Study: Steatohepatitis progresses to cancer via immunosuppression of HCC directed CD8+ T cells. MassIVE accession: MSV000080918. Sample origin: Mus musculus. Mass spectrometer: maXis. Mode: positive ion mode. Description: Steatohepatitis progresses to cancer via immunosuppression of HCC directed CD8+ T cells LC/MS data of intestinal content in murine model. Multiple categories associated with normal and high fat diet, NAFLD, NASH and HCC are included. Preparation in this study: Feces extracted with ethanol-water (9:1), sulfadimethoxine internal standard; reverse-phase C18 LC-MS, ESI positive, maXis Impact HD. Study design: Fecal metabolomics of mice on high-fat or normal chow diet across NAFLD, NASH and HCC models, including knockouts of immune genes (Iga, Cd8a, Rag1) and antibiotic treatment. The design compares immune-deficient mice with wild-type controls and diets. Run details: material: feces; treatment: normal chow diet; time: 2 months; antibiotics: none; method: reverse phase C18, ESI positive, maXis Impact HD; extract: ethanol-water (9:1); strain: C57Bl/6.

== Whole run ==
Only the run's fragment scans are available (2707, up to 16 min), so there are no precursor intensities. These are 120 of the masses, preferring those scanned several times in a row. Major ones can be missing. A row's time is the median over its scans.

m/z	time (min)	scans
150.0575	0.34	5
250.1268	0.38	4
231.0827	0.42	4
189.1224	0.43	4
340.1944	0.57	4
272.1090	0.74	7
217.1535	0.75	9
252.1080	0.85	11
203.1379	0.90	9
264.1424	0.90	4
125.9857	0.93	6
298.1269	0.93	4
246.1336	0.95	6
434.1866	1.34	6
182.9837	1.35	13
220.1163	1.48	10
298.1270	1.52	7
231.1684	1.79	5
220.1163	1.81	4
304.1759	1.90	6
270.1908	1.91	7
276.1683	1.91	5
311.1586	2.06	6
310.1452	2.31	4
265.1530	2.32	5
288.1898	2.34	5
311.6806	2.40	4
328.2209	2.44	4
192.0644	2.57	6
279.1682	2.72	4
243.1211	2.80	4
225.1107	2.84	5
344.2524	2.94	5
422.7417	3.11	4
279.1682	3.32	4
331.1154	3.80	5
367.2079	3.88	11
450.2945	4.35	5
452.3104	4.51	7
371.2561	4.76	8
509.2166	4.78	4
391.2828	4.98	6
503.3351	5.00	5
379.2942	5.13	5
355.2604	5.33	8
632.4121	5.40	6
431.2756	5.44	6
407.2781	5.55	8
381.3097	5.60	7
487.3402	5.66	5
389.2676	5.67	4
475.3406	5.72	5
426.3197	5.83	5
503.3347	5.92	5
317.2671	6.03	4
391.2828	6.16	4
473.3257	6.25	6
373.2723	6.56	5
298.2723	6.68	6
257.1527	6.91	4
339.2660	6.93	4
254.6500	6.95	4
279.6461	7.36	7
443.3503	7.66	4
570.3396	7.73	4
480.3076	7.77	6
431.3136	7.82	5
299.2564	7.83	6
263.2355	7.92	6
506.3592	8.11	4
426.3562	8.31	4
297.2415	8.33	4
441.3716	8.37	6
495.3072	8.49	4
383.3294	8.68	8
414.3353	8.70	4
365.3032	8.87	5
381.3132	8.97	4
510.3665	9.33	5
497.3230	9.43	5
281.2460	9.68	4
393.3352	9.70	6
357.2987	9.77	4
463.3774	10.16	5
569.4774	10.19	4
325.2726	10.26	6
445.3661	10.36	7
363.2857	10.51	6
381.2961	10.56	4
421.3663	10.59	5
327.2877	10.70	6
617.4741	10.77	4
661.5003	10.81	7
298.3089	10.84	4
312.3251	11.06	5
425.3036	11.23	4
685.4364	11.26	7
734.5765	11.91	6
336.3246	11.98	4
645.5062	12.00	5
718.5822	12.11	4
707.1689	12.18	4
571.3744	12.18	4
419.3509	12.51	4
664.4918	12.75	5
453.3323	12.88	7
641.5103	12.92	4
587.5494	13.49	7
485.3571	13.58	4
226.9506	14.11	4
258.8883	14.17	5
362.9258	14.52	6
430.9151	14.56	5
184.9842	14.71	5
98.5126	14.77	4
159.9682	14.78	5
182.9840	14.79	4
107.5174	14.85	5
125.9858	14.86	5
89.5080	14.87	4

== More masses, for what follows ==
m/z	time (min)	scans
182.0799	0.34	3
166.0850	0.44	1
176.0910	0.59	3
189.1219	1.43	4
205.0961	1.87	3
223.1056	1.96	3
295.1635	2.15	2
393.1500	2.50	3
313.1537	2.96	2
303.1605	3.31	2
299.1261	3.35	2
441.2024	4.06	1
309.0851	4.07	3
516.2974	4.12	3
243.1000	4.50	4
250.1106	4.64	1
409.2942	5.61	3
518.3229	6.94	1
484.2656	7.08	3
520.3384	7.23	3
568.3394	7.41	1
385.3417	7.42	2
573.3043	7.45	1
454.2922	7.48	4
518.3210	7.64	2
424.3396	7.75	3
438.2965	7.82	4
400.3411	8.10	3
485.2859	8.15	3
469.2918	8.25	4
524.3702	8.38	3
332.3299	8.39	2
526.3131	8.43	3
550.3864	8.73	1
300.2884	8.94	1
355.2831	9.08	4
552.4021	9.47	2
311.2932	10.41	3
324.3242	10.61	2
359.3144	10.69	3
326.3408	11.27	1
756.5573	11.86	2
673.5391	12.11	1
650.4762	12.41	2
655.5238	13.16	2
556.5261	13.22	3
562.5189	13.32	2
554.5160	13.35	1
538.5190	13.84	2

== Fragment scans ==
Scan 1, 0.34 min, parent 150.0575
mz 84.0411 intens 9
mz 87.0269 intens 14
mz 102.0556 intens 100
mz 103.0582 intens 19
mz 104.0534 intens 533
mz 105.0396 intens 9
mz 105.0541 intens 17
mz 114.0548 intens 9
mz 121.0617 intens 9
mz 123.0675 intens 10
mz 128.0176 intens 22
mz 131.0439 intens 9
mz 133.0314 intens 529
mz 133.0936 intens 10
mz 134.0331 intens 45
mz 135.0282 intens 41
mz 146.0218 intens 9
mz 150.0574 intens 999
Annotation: C5H11NO2S, seen as [M+H]+; assigned to Methionine, CSCCC(N)C(=O)O. Class: Carboxylic acids and derivatives.
Annotated peaks:
  102.0556: C4H8NO2+
  104.0534: C4H10NS+
  133.0314: C5H9O2S+
  150.0574: C5H12NO2S+ (precursor)
Candidates for C5H11NO2S [M+H]+, with the chance of each:
  Methionine, CSCCC(N)C(=O)O, p=0.91
  none of these, p=0.09

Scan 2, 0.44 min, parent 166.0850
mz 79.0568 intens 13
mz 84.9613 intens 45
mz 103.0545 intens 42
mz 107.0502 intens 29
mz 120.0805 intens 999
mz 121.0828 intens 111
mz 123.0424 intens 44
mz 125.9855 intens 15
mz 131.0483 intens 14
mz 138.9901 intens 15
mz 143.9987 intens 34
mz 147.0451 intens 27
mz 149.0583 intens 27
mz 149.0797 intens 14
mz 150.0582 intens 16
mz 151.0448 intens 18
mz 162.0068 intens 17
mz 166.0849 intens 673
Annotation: Level 2: Phenylalanine | C9H11NO2 | [M+H]+ | NC(Cc1ccccc1)C(=O)O. Class: Carboxylic acids and derivatives.
Annotated peaks:
  103.0545: C8H7+
  107.0502: C7H7O+
  120.0805: C8H10N+
  131.0483: C9H7O+
  149.0583: C9H9O2+
  166.0849: C9H12NO2+ (precursor)

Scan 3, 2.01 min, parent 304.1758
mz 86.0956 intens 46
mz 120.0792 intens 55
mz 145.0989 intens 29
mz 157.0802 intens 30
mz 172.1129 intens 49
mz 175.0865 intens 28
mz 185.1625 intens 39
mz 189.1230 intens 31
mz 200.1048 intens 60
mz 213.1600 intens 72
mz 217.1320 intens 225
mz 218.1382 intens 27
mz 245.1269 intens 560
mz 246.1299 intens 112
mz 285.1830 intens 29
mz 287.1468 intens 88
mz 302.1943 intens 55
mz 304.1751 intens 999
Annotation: Likely N=C(N)NCCCC1NC(=O)C(Cc2ccccc2)NC1=O or a close isomer (C15H21N5O2, [M+H]+). Class: Carboxylic acids and derivatives.
Annotated peaks:
  86.0956: C5H12N+
  120.0792: C8H10N+
  172.1129: C12H14N+
  175.0865: C10H11N2O+
  217.1320: C13H17N2O+
  245.1269: C14H17N2O2+
  287.1468: C15H19N4O2+
  304.1751: C15H22N5O2+ (precursor)

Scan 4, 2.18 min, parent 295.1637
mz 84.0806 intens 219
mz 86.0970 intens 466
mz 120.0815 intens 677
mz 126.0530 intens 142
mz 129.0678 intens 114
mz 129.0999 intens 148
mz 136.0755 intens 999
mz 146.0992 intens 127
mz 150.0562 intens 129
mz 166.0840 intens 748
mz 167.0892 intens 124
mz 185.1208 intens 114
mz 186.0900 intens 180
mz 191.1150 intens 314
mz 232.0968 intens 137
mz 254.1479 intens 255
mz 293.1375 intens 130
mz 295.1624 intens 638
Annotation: Likely H-Tyr-Leu-OH, CC(C)CC(NC(=O)C(N)Cc1ccc(O)cc1)C(=O)O or a close isomer (C15H22N2O4, [M+H]+). Class: Carboxylic acids and derivatives.
Annotated peaks:
  84.0806: C5H10N+
  86.0970: C5H12N+
  120.0815: C8H10N+
  126.0530: C6H8NO2+
  136.0755: C8H10NO+
  186.0900: C12H12NO+
  232.0968: C13H14NO3+
  295.1624: C15H23N2O4+ (precursor)

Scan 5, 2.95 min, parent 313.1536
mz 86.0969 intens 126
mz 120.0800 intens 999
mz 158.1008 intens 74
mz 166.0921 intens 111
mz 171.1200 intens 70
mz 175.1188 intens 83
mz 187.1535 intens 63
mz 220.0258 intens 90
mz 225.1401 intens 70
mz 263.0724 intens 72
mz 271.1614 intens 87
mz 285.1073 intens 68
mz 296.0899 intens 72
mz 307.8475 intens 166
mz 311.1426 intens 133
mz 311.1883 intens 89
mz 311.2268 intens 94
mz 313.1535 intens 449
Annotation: [M+H]+ of C18H20N2O3; a weak lead is Phe-Phe, NC(Cc1ccccc1)C(=O)NC(Cc1ccccc1)C(=O)O or something close to it.
Annotated peaks:
  86.0969: C5H12N+
  120.0800: C8H10N+
  313.1535: C18H21N2O3+ (precursor)

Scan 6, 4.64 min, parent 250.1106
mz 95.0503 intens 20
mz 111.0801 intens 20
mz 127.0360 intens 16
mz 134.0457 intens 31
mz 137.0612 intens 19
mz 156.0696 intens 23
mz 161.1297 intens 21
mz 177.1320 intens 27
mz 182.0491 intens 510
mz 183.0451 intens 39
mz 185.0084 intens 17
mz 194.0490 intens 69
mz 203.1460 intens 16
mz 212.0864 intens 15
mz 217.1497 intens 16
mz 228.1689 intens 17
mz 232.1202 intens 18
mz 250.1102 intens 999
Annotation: Tentatively N-(3-methylbut-2-enyl)-2-methylsulfanyl-7H-purin-6-amine, CSc1nc(NCC=C(C)C)c2[nH]cnc2n1 (C11H15N5S, [M+H]+). This scan alone may not settle the call.
Annotated peaks:
  134.0457: C5H4N5+
  182.0491: C6H8N5S+
  194.0490: C7H8N5S+
  250.1102: C11H16N5S+ (precursor)
Candidates for C11H15N5S [M+H]+, with the chance of each:
  N-(3-methylbut-2-enyl)-2-methylsulfanyl-7H-purin-6-amine, CSc1nc(NCC=C(C)C)c2[nH]cnc2n1, p=0.54
  none of these, p=0.46

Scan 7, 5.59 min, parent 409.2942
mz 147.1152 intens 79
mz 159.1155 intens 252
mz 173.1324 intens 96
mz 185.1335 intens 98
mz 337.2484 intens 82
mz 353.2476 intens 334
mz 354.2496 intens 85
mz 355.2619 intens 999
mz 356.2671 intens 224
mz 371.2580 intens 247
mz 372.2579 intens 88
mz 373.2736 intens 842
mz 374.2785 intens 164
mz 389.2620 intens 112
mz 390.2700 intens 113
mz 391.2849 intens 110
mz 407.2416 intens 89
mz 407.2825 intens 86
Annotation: Likely Muricholic acid, CC(CCC(=O)O)C1CCC2C3C(O)C(O)C4CC(O)CCC4(C)C3CCC12C or a close isomer (C24H40O5, [M+H]+). Class: Steroids and steroid derivatives.
Annotated peaks:
  147.1152: C11H15+
  159.1155: C12H15+
  173.1324: C13H17+
  185.1335: C14H17+
  337.2484: C24H33O+
  355.2619: C24H35O2+
  373.2736: C24H37O3+
  391.2849: C24H39O4+
Candidates for C24H40O5 [M+H]+, with the chance of each:
  Muricholic acid, CC(CCC(=O)O)C1CCC2C3C(O)C(O)C4CC(O)CCC4(C)C3CCC12C, p=0.18
  3alpha,11beta,12beta-Trihydroxy-5beta-cholan-24-oic Acid, CC(CCC(=O)O)C1CCC2C3CCC4CC(O)CCC4(C)C3C(O)C(O)C12C, p=0.04
  3beta,5alpha,6beta-Trihydroxycholan-24-oic Acid, CC(CCC(=O)O)C1CCC2C3CC(O)C4(O)CC(O)CCC4(C)C3CCC12C, p=0.03
  none of these, p=0.75

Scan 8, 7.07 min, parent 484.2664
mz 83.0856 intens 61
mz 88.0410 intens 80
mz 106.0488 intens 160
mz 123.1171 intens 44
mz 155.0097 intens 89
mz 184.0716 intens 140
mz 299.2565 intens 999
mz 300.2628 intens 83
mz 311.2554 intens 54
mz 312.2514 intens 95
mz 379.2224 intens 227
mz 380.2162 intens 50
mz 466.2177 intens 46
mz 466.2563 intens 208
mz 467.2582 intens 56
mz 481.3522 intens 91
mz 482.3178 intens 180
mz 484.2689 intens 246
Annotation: A weak lead: LPS 15:0, C21H42NO9P, [M+H]+.
Annotated peaks:
  83.0856: C6H11+
  106.0488: C3H8NO3+
  123.1171: C9H15+
  155.0097: C3H8O5P+
  184.0716: C5H15NO4P+
  299.2565: C18H35O3+
  311.2554: C19H35O3+
  312.2514: C18H34NO3+
  379.2224: C18H36O6P+
  380.2162: C17H35NO6P+
  466.2563: C21H41NO8P+
  484.2689: C21H43NO9P+ (precursor)

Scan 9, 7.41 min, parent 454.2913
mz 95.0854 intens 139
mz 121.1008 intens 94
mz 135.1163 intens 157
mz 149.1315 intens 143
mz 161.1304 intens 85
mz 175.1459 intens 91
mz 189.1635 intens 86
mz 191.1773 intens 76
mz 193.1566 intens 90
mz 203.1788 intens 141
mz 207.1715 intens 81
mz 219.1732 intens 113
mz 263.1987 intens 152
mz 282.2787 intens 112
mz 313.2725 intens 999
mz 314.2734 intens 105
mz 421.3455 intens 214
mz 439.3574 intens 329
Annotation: Lipid: LPE 16:0 (C21H44NO7P, [M+H]+).
Annotated peaks:
  95.0854: C7H11+
  121.1008: C9H13+
  135.1163: C10H15+
  149.1315: C11H17+
  161.1304: C12H17+
  175.1459: C13H19+
  189.1635: C14H21+
  191.1773: C14H23+
  193.1566: C13H21O+
  203.1788: C15H23+
  219.1732: C15H23O+
  282.2787: C18H36NO+
  313.2725: C19H37O3+

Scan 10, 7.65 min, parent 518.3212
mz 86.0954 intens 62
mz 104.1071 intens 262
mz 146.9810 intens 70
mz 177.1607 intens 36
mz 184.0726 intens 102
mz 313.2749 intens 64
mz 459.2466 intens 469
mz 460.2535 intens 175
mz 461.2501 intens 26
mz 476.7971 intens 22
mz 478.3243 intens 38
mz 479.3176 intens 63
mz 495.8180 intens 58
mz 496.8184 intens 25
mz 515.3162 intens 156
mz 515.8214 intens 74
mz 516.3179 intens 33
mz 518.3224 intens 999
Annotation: A weak lead: LPC 16:0, C24H50NO7P, [M+Na]+.
Annotated peaks:
  86.0954: C5H12N+
  104.1071: C5H14NO+
  146.9810: C2H5NaO4P+
  459.2466: C21H41NaO7P+

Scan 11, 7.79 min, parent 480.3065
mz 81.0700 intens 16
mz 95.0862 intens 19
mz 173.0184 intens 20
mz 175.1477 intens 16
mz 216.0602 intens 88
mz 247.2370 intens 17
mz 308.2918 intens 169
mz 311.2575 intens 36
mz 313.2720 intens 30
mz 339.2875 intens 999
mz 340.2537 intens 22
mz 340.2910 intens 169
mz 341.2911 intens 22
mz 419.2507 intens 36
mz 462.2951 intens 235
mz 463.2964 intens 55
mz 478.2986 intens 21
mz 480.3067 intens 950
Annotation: LPE 18:1, C23H46NO7P, [M+H]+; lysophosphatidylethanolamine by its class-specific fragments.
Annotated peaks:
  308.2918: C20H38NO+
  339.2875: C21H39O3+
  462.2951: C23H45NO6P+
  480.3067: C23H47NO7P+ (precursor)

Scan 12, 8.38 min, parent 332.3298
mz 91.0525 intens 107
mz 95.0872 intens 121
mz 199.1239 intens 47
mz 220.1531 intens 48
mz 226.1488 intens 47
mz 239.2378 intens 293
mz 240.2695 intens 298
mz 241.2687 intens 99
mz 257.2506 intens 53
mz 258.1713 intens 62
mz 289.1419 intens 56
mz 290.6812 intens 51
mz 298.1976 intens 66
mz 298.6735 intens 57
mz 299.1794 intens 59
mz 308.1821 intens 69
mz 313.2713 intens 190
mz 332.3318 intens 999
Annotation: [M]+ of C23H42N; a weak lead is Benzyl-dimethyl-tetradecylammonium, CCCCCCCCCCCCCC[N+](C)(C)Cc1ccccc1 or something close to it.

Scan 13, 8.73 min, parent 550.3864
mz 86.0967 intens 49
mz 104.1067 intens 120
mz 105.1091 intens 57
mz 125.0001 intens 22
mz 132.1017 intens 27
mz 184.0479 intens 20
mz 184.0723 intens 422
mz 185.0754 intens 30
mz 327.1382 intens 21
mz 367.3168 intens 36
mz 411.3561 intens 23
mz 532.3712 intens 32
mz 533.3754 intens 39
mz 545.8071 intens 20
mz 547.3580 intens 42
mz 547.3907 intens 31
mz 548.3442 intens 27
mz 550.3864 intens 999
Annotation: LPC 20:1, C28H56NO7P, [M+H]+; lysophosphatidylcholine by its class-specific fragments.
Annotated peaks:
  86.0967: C5H12N+
  104.1067: C5H14NO+
  125.0001: C2H6O4P+
  132.1017: C6H14NO2+
  184.0723: C5H15NO4P+
  367.3168: C23H43O3+
  532.3712: C28H55NO6P+
  550.3864: C28H57NO7P+ (precursor)

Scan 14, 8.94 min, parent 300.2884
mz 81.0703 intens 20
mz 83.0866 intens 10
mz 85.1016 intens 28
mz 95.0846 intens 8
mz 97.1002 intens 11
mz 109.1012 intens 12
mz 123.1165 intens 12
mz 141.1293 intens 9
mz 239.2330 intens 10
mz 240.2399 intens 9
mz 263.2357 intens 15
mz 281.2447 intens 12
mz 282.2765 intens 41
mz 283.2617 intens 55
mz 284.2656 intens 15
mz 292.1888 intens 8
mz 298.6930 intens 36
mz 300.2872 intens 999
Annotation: [M+H]+ of C18H37NO2; a weak lead is Palmitoylethanolamide, CCCCCCCCCCCCCCCC(=O)NCCO or something close to it.
Annotated peaks:
  81.0703: C6H9+
  83.0866: C6H11+
  85.1016: C6H13+
  95.0846: C7H11+
  97.1002: C7H13+
  109.1012: C8H13+
  123.1165: C9H15+
  282.2765: C18H36NO+
  283.2617: C18H35O2+
  300.2872: C18H38NO2+ (precursor)
Candidates for C18H37NO2 [M+H]+, with the chance of each:
  Palmitoylethanolamide, CCCCCCCCCCCCCCCC(=O)NCCO, p=0.34
  none of these, p=0.66

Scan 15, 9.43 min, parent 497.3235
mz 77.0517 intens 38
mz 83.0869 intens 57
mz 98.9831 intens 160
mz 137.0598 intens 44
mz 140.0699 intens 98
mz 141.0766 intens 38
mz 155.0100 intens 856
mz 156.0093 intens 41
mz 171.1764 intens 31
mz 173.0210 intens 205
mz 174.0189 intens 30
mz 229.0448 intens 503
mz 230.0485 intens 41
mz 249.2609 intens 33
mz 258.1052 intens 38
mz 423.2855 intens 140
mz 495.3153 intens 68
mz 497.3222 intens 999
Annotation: Probably LPG O-18:1, C24H49O8P, as [M+H]+.
Annotated peaks:
  98.9831: H4O4P+
  137.0598: C8H9O2+
  155.0100: C3H8O5P+
  173.0210: C3H10O6P+
  229.0448: C6H14O7P+
  423.2855: C21H44O6P+
  497.3222: C24H50O8P+ (precursor)

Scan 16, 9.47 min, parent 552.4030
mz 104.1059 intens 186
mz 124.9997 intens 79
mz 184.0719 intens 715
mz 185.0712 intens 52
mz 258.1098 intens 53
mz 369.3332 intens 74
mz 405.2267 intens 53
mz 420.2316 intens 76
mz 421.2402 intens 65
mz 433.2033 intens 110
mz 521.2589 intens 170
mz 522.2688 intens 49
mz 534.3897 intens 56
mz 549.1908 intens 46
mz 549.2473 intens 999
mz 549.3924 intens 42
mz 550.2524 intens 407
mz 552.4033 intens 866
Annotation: lysophosphatidylcholine; LPC 20:0; C28H58NO7P; [M+H]+.
Annotated peaks:
  104.1059: C5H14NO+
  124.9997: C2H6O4P+
  184.0719: C5H15NO4P+
  369.3332: C23H45O3+
  534.3897: C28H57NO6P+
  552.4033: C28H59NO7P+ (precursor)

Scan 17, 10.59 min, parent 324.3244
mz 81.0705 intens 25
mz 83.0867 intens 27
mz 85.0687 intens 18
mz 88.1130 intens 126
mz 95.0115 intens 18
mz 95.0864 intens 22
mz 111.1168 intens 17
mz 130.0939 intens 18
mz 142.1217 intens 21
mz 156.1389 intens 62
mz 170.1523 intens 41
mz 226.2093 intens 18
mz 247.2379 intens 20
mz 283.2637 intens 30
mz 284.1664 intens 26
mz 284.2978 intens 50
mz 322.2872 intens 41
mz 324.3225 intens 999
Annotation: [M+H]+ of C21H41NO; a weak lead is amylamine-C16:1, CCCCCCC=CCCCCCCCC(=O)NCCCCC or something close to it.

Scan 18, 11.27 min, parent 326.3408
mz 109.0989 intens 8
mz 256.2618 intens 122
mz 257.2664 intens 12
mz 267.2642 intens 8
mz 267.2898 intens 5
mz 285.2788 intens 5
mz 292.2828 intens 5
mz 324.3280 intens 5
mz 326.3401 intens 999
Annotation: Likely amylamine-C16:0, CCCCCCCCCCCCCCCC(=O)NCCCCC or a close isomer (C21H43NO, [M+H]+). This scan alone may not settle the call.
Annotated peaks:
  256.2618: C16H34NO+
  326.3401: C21H44NO+ (precursor)
Candidates for C21H43NO [M+H]+, with the chance of each:
  amylamine-C16:0, CCCCCCCCCCCCCCCC(=O)NCCCCC, p=0.16
  N-pentan-3-ylhexadecanamide, CCCCCCCCCCCCCCCC(=O)NC(CC)CC, p=0.03
  none of these, p=0.81

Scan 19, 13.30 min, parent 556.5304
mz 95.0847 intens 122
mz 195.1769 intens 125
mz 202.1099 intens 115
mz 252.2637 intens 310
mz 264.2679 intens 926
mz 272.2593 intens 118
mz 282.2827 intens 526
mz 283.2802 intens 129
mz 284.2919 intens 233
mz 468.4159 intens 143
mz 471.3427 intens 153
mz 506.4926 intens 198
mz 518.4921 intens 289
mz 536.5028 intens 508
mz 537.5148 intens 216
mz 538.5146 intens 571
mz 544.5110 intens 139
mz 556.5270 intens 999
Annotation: A weak lead: Cer 34:0;O3, C34H69NO4, [M+H]+.

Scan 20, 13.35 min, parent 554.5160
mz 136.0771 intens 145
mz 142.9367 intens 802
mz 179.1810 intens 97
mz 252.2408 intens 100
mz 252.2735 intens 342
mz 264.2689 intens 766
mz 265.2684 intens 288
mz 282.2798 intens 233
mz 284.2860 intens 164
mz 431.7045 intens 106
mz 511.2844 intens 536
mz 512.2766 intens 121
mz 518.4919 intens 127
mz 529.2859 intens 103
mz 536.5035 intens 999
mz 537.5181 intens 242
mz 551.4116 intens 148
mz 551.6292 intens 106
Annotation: A weak lead: Cer 34:1;O3, C34H67NO4, [M+H]+. Much of the strong signal is not assigned to this ion.

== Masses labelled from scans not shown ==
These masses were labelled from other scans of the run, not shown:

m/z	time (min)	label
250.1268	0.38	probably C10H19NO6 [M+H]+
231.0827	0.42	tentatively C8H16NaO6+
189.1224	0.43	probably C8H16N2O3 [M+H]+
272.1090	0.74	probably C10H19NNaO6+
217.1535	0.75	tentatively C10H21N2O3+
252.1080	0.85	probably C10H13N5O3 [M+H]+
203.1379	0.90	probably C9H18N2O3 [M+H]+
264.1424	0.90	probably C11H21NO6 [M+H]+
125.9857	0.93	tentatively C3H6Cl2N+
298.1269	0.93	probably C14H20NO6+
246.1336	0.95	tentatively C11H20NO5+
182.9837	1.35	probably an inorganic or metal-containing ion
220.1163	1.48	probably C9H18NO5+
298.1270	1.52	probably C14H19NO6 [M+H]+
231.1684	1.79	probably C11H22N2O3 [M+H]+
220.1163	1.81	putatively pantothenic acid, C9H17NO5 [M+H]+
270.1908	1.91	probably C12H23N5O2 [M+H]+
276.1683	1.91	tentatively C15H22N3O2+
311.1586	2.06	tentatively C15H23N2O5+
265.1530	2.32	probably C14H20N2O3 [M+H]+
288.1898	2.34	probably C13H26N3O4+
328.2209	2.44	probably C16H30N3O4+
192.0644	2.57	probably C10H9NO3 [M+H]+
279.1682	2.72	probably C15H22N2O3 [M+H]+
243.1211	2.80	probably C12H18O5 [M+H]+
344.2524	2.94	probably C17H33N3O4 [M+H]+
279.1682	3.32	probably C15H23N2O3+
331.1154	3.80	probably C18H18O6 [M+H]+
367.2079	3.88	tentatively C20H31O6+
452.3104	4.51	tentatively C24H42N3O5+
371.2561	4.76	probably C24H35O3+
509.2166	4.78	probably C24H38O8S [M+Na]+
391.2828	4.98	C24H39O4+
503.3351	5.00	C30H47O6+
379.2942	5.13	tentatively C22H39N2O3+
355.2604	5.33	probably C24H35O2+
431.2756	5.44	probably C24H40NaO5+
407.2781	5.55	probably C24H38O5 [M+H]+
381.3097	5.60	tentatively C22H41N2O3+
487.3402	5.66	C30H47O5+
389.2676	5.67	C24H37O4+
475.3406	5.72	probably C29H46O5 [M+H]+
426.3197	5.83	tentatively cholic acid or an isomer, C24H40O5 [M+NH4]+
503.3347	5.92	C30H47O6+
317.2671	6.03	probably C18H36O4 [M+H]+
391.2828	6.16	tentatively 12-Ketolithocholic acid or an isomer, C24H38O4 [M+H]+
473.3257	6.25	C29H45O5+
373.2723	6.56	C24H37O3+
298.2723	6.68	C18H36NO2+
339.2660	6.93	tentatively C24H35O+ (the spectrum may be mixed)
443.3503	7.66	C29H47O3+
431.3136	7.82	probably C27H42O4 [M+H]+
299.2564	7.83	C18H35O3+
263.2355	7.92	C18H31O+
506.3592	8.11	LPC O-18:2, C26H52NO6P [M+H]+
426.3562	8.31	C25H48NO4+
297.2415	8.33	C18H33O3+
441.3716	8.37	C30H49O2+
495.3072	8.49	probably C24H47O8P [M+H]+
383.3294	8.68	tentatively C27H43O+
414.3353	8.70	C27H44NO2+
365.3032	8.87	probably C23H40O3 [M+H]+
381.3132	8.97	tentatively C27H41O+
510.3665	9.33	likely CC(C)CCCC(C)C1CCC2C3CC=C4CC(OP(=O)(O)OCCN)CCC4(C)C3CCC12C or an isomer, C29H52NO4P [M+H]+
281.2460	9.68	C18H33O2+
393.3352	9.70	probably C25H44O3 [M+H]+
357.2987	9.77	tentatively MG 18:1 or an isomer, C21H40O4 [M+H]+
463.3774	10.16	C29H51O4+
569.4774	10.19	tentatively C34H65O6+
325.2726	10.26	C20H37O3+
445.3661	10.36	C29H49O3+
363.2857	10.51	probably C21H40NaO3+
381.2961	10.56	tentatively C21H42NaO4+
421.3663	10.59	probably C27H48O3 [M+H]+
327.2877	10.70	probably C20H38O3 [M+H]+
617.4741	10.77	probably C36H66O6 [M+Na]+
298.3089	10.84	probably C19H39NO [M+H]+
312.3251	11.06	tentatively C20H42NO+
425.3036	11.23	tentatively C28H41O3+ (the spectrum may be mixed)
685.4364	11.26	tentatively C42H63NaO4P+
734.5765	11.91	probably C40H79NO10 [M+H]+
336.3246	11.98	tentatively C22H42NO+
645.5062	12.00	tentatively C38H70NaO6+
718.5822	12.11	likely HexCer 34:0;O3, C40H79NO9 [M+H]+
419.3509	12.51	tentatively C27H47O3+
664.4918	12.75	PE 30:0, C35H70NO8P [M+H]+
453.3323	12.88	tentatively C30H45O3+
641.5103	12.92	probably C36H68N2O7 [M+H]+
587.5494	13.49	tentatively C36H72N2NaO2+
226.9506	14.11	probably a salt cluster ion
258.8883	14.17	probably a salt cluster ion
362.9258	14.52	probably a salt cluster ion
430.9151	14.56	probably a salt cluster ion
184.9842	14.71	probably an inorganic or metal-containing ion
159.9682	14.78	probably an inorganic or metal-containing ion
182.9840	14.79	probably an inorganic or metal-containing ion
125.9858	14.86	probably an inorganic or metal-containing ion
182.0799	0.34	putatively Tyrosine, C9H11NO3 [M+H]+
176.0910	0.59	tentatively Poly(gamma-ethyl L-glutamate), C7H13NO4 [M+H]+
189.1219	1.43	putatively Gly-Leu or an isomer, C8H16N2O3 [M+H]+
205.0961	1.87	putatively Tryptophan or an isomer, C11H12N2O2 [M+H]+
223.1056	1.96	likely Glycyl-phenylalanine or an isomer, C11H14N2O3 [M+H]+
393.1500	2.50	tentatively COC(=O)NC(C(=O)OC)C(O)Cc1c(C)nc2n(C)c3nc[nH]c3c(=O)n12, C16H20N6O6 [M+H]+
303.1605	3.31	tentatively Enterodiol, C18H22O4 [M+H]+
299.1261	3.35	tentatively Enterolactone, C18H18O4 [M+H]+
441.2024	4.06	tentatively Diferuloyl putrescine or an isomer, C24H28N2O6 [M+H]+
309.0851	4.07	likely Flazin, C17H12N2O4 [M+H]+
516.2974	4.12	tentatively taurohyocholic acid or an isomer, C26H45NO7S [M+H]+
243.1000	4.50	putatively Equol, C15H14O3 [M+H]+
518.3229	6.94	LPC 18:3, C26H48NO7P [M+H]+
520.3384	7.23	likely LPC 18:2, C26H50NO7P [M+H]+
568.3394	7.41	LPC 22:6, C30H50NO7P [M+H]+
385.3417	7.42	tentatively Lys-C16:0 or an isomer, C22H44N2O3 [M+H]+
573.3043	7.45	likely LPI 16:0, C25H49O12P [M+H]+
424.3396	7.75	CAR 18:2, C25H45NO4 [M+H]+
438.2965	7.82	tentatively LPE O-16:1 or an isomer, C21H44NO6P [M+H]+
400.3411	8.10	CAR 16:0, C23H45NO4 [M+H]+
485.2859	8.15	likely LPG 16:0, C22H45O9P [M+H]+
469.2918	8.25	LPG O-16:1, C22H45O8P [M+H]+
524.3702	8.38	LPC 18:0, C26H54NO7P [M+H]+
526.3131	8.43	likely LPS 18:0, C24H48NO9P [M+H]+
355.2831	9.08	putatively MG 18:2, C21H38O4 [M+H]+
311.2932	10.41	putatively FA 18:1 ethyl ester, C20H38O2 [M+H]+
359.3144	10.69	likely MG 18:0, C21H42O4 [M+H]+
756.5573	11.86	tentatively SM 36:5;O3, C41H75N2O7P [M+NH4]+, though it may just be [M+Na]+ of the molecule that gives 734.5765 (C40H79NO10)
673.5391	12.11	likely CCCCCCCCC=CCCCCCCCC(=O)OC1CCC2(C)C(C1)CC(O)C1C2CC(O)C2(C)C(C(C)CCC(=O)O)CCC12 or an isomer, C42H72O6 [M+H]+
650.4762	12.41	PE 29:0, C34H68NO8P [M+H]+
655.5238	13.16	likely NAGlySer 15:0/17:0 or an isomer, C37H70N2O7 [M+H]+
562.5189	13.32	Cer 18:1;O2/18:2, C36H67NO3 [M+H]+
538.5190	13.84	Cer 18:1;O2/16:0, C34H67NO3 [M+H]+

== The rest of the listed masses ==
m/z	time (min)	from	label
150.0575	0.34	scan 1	Methionine, C5H11NO2S [M+H]+
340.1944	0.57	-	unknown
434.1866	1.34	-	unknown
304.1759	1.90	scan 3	likely N=C(N)NCCCC1NC(=O)C(Cc2ccccc2)NC1=O or an isomer, C15H21N5O2 [M+H]+
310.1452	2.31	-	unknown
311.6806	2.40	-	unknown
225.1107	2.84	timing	probably [M+H-H2O]+ of the molecule that gives 243.1211 (C12H18O5)
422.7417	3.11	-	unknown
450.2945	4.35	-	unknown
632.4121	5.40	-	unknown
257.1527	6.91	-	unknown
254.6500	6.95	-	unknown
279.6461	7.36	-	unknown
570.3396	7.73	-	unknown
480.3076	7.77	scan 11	LPE 18:1, C23H46NO7P [M+H]+
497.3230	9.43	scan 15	likely LPG O-18:1, C24H49O8P [M+H]+
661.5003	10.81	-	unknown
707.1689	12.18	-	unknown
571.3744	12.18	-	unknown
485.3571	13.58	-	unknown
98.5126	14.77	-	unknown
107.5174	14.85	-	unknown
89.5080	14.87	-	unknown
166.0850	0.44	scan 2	putatively Phenylalanine, C9H11NO2 [M+H]+
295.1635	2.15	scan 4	likely H-Tyr-Leu-OH or an isomer, C15H22N2O4 [M+H]+
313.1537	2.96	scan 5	tentatively Phe-Phe or an isomer, C18H20N2O3 [M+H]+
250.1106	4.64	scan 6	tentatively N-(3-methylbut-2-enyl)-2-methylsulfanyl-7H-purin-6-amine, C11H15N5S [M+H]+
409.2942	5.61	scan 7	likely Muricholic acid or an isomer, C24H40O5 [M+H]+
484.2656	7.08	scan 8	tentatively LPS 15:0, C21H42NO9P [M+H]+
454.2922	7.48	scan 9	LPE 16:0, C21H44NO7P [M+H]+
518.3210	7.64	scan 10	tentatively LPC 16:0, C24H50NO7P [M+Na]+
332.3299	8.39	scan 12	tentatively Benzyl-dimethyl-tetradecylammonium or an isomer, C23H42N [M]+, usually a lab contaminant
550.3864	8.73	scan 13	LPC 20:1, C28H56NO7P [M+H]+
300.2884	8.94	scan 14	tentatively Palmitoylethanolamide or an isomer, C18H37NO2 [M+H]+
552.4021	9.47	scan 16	LPC 20:0, C28H58NO7P [M+H]+
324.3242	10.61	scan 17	tentatively amylamine-C16:1 or an isomer, C21H41NO [M+H]+
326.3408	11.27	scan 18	likely amylamine-C16:0 or an isomer, C21H43NO [M+H]+, usually a lab contaminant
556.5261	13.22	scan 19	tentatively Cer 34:0;O3, C34H69NO4 [M+H]+
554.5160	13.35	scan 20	tentatively Cer 34:1;O3, C34H67NO4 [M+H]+ (the spectrum may be mixed)

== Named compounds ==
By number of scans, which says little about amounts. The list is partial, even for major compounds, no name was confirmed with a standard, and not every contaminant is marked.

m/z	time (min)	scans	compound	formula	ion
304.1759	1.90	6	likely N=C(N)NCCCC1NC(=O)C(Cc2ccccc2)NC1=O or an isomer	C15H21N5O2	[M+H]+
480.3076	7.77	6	LPE 18:1	C23H46NO7P	[M+H]+
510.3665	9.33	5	likely CC(C)CCCC(C)C1CCC2C3CC=C4CC(OP(=O)(O)OCCN)CCC4(C)C3CCC12C or an isomer	C29H52NO4P	[M+H]+
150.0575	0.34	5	Methionine	C5H11NO2S	[M+H]+
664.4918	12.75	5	PE 30:0	C35H70NO8P	[M+H]+
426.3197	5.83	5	tentatively cholic acid or an isomer	C24H40O5	[M+NH4]+
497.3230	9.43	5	likely LPG O-18:1	C24H49O8P	[M+H]+
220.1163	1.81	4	putatively pantothenic acid	C9H17NO5	[M+H]+
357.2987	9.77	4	tentatively MG 18:1 or an isomer	C21H40O4	[M+H]+
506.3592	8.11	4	LPC O-18:2	C26H52NO6P	[M+H]+
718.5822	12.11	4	likely HexCer 34:0;O3	C40H79NO9	[M+H]+
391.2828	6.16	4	tentatively 12-Ketolithocholic acid or an isomer	C24H38O4	[M+H]+
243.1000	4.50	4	putatively Equol	C15H14O3	[M+H]+
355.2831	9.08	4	putatively MG 18:2	C21H38O4	[M+H]+
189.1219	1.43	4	putatively Gly-Leu or an isomer	C8H16N2O3	[M+H]+
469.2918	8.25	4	LPG O-16:1	C22H45O8P	[M+H]+
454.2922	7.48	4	LPE 16:0	C21H44NO7P	[M+H]+
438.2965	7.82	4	tentatively LPE O-16:1 or an isomer	C21H44NO6P	[M+H]+
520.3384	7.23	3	likely LPC 18:2	C26H50NO7P	[M+H]+
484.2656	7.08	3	tentatively LPS 15:0	C21H42NO9P	[M+H]+
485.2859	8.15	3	likely LPG 16:0	C22H45O9P	[M+H]+
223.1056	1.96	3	likely Glycyl-phenylalanine or an isomer	C11H14N2O3	[M+H]+
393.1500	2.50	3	tentatively COC(=O)NC(C(=O)OC)C(O)Cc1c(C)nc2n(C)c3nc[nH]c3c(=O)n12	C16H20N6O6	[M+H]+
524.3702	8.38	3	LPC 18:0	C26H54NO7P	[M+H]+
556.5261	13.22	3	tentatively Cer 34:0;O3	C34H69NO4	[M+H]+
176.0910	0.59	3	tentatively Poly(gamma-ethyl L-glutamate)	C7H13NO4	[M+H]+
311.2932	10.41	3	putatively FA 18:1 ethyl ester	C20H38O2	[M+H]+
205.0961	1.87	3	putatively Tryptophan or an isomer	C11H12N2O2	[M+H]+
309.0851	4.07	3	likely Flazin	C17H12N2O4	[M+H]+
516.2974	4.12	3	tentatively taurohyocholic acid or an isomer	C26H45NO7S	[M+H]+
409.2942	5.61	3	likely Muricholic acid or an isomer	C24H40O5	[M+H]+
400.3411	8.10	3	CAR 16:0	C23H45NO4	[M+H]+
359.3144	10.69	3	likely MG 18:0	C21H42O4	[M+H]+
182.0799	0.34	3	putatively Tyrosine	C9H11NO3	[M+H]+
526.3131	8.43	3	likely LPS 18:0	C24H48NO9P	[M+H]+
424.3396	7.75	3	CAR 18:2	C25H45NO4	[M+H]+
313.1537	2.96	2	tentatively Phe-Phe or an isomer	C18H20N2O3	[M+H]+
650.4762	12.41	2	PE 29:0	C34H68NO8P	[M+H]+
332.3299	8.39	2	tentatively Benzyl-dimethyl-tetradecylammonium or an isomer, usually a lab contaminant	C23H42N	[M]+
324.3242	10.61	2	tentatively amylamine-C16:1 or an isomer	C21H41NO	[M+H]+
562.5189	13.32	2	Cer 18:1;O2/18:2	C36H67NO3	[M+H]+
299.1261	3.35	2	tentatively Enterolactone	C18H18O4	[M+H]+
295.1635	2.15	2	likely H-Tyr-Leu-OH or an isomer	C15H22N2O4	[M+H]+
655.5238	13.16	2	likely NAGlySer 15:0/17:0 or an isomer	C37H70N2O7	[M+H]+
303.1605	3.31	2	tentatively Enterodiol	C18H22O4	[M+H]+
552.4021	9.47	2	LPC 20:0	C28H58NO7P	[M+H]+
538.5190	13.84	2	Cer 18:1;O2/16:0	C34H67NO3	[M+H]+
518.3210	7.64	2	tentatively LPC 16:0	C24H50NO7P	[M+Na]+
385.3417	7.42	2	tentatively Lys-C16:0 or an isomer	C22H44N2O3	[M+H]+
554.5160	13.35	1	tentatively Cer 34:1;O3 (the spectrum may be mixed)	C34H67NO4	[M+H]+
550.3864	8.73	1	LPC 20:1	C28H56NO7P	[M+H]+
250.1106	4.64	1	tentatively N-(3-methylbut-2-enyl)-2-methylsulfanyl-7H-purin-6-amine	C11H15N5S	[M+H]+
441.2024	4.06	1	tentatively Diferuloyl putrescine or an isomer	C24H28N2O6	[M+H]+
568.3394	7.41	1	LPC 22:6	C30H50NO7P	[M+H]+
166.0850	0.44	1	putatively Phenylalanine	C9H11NO2	[M+H]+
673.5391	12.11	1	likely CCCCCCCCC=CCCCCCCCC(=O)OC1CCC2(C)C(C1)CC(O)C1C2CC(O)C2(C)C(C(C)CCC(=O)O)CCC12 or an isomer	C42H72O6	[M+H]+
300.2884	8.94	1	tentatively Palmitoylethanolamide or an isomer	C18H37NO2	[M+H]+
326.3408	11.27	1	likely amylamine-C16:0 or an isomer, usually a lab contaminant	C21H43NO	[M+H]+
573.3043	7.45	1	likely LPI 16:0	C25H49O12P	[M+H]+
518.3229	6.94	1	LPC 18:3	C26H48NO7P	[M+H]+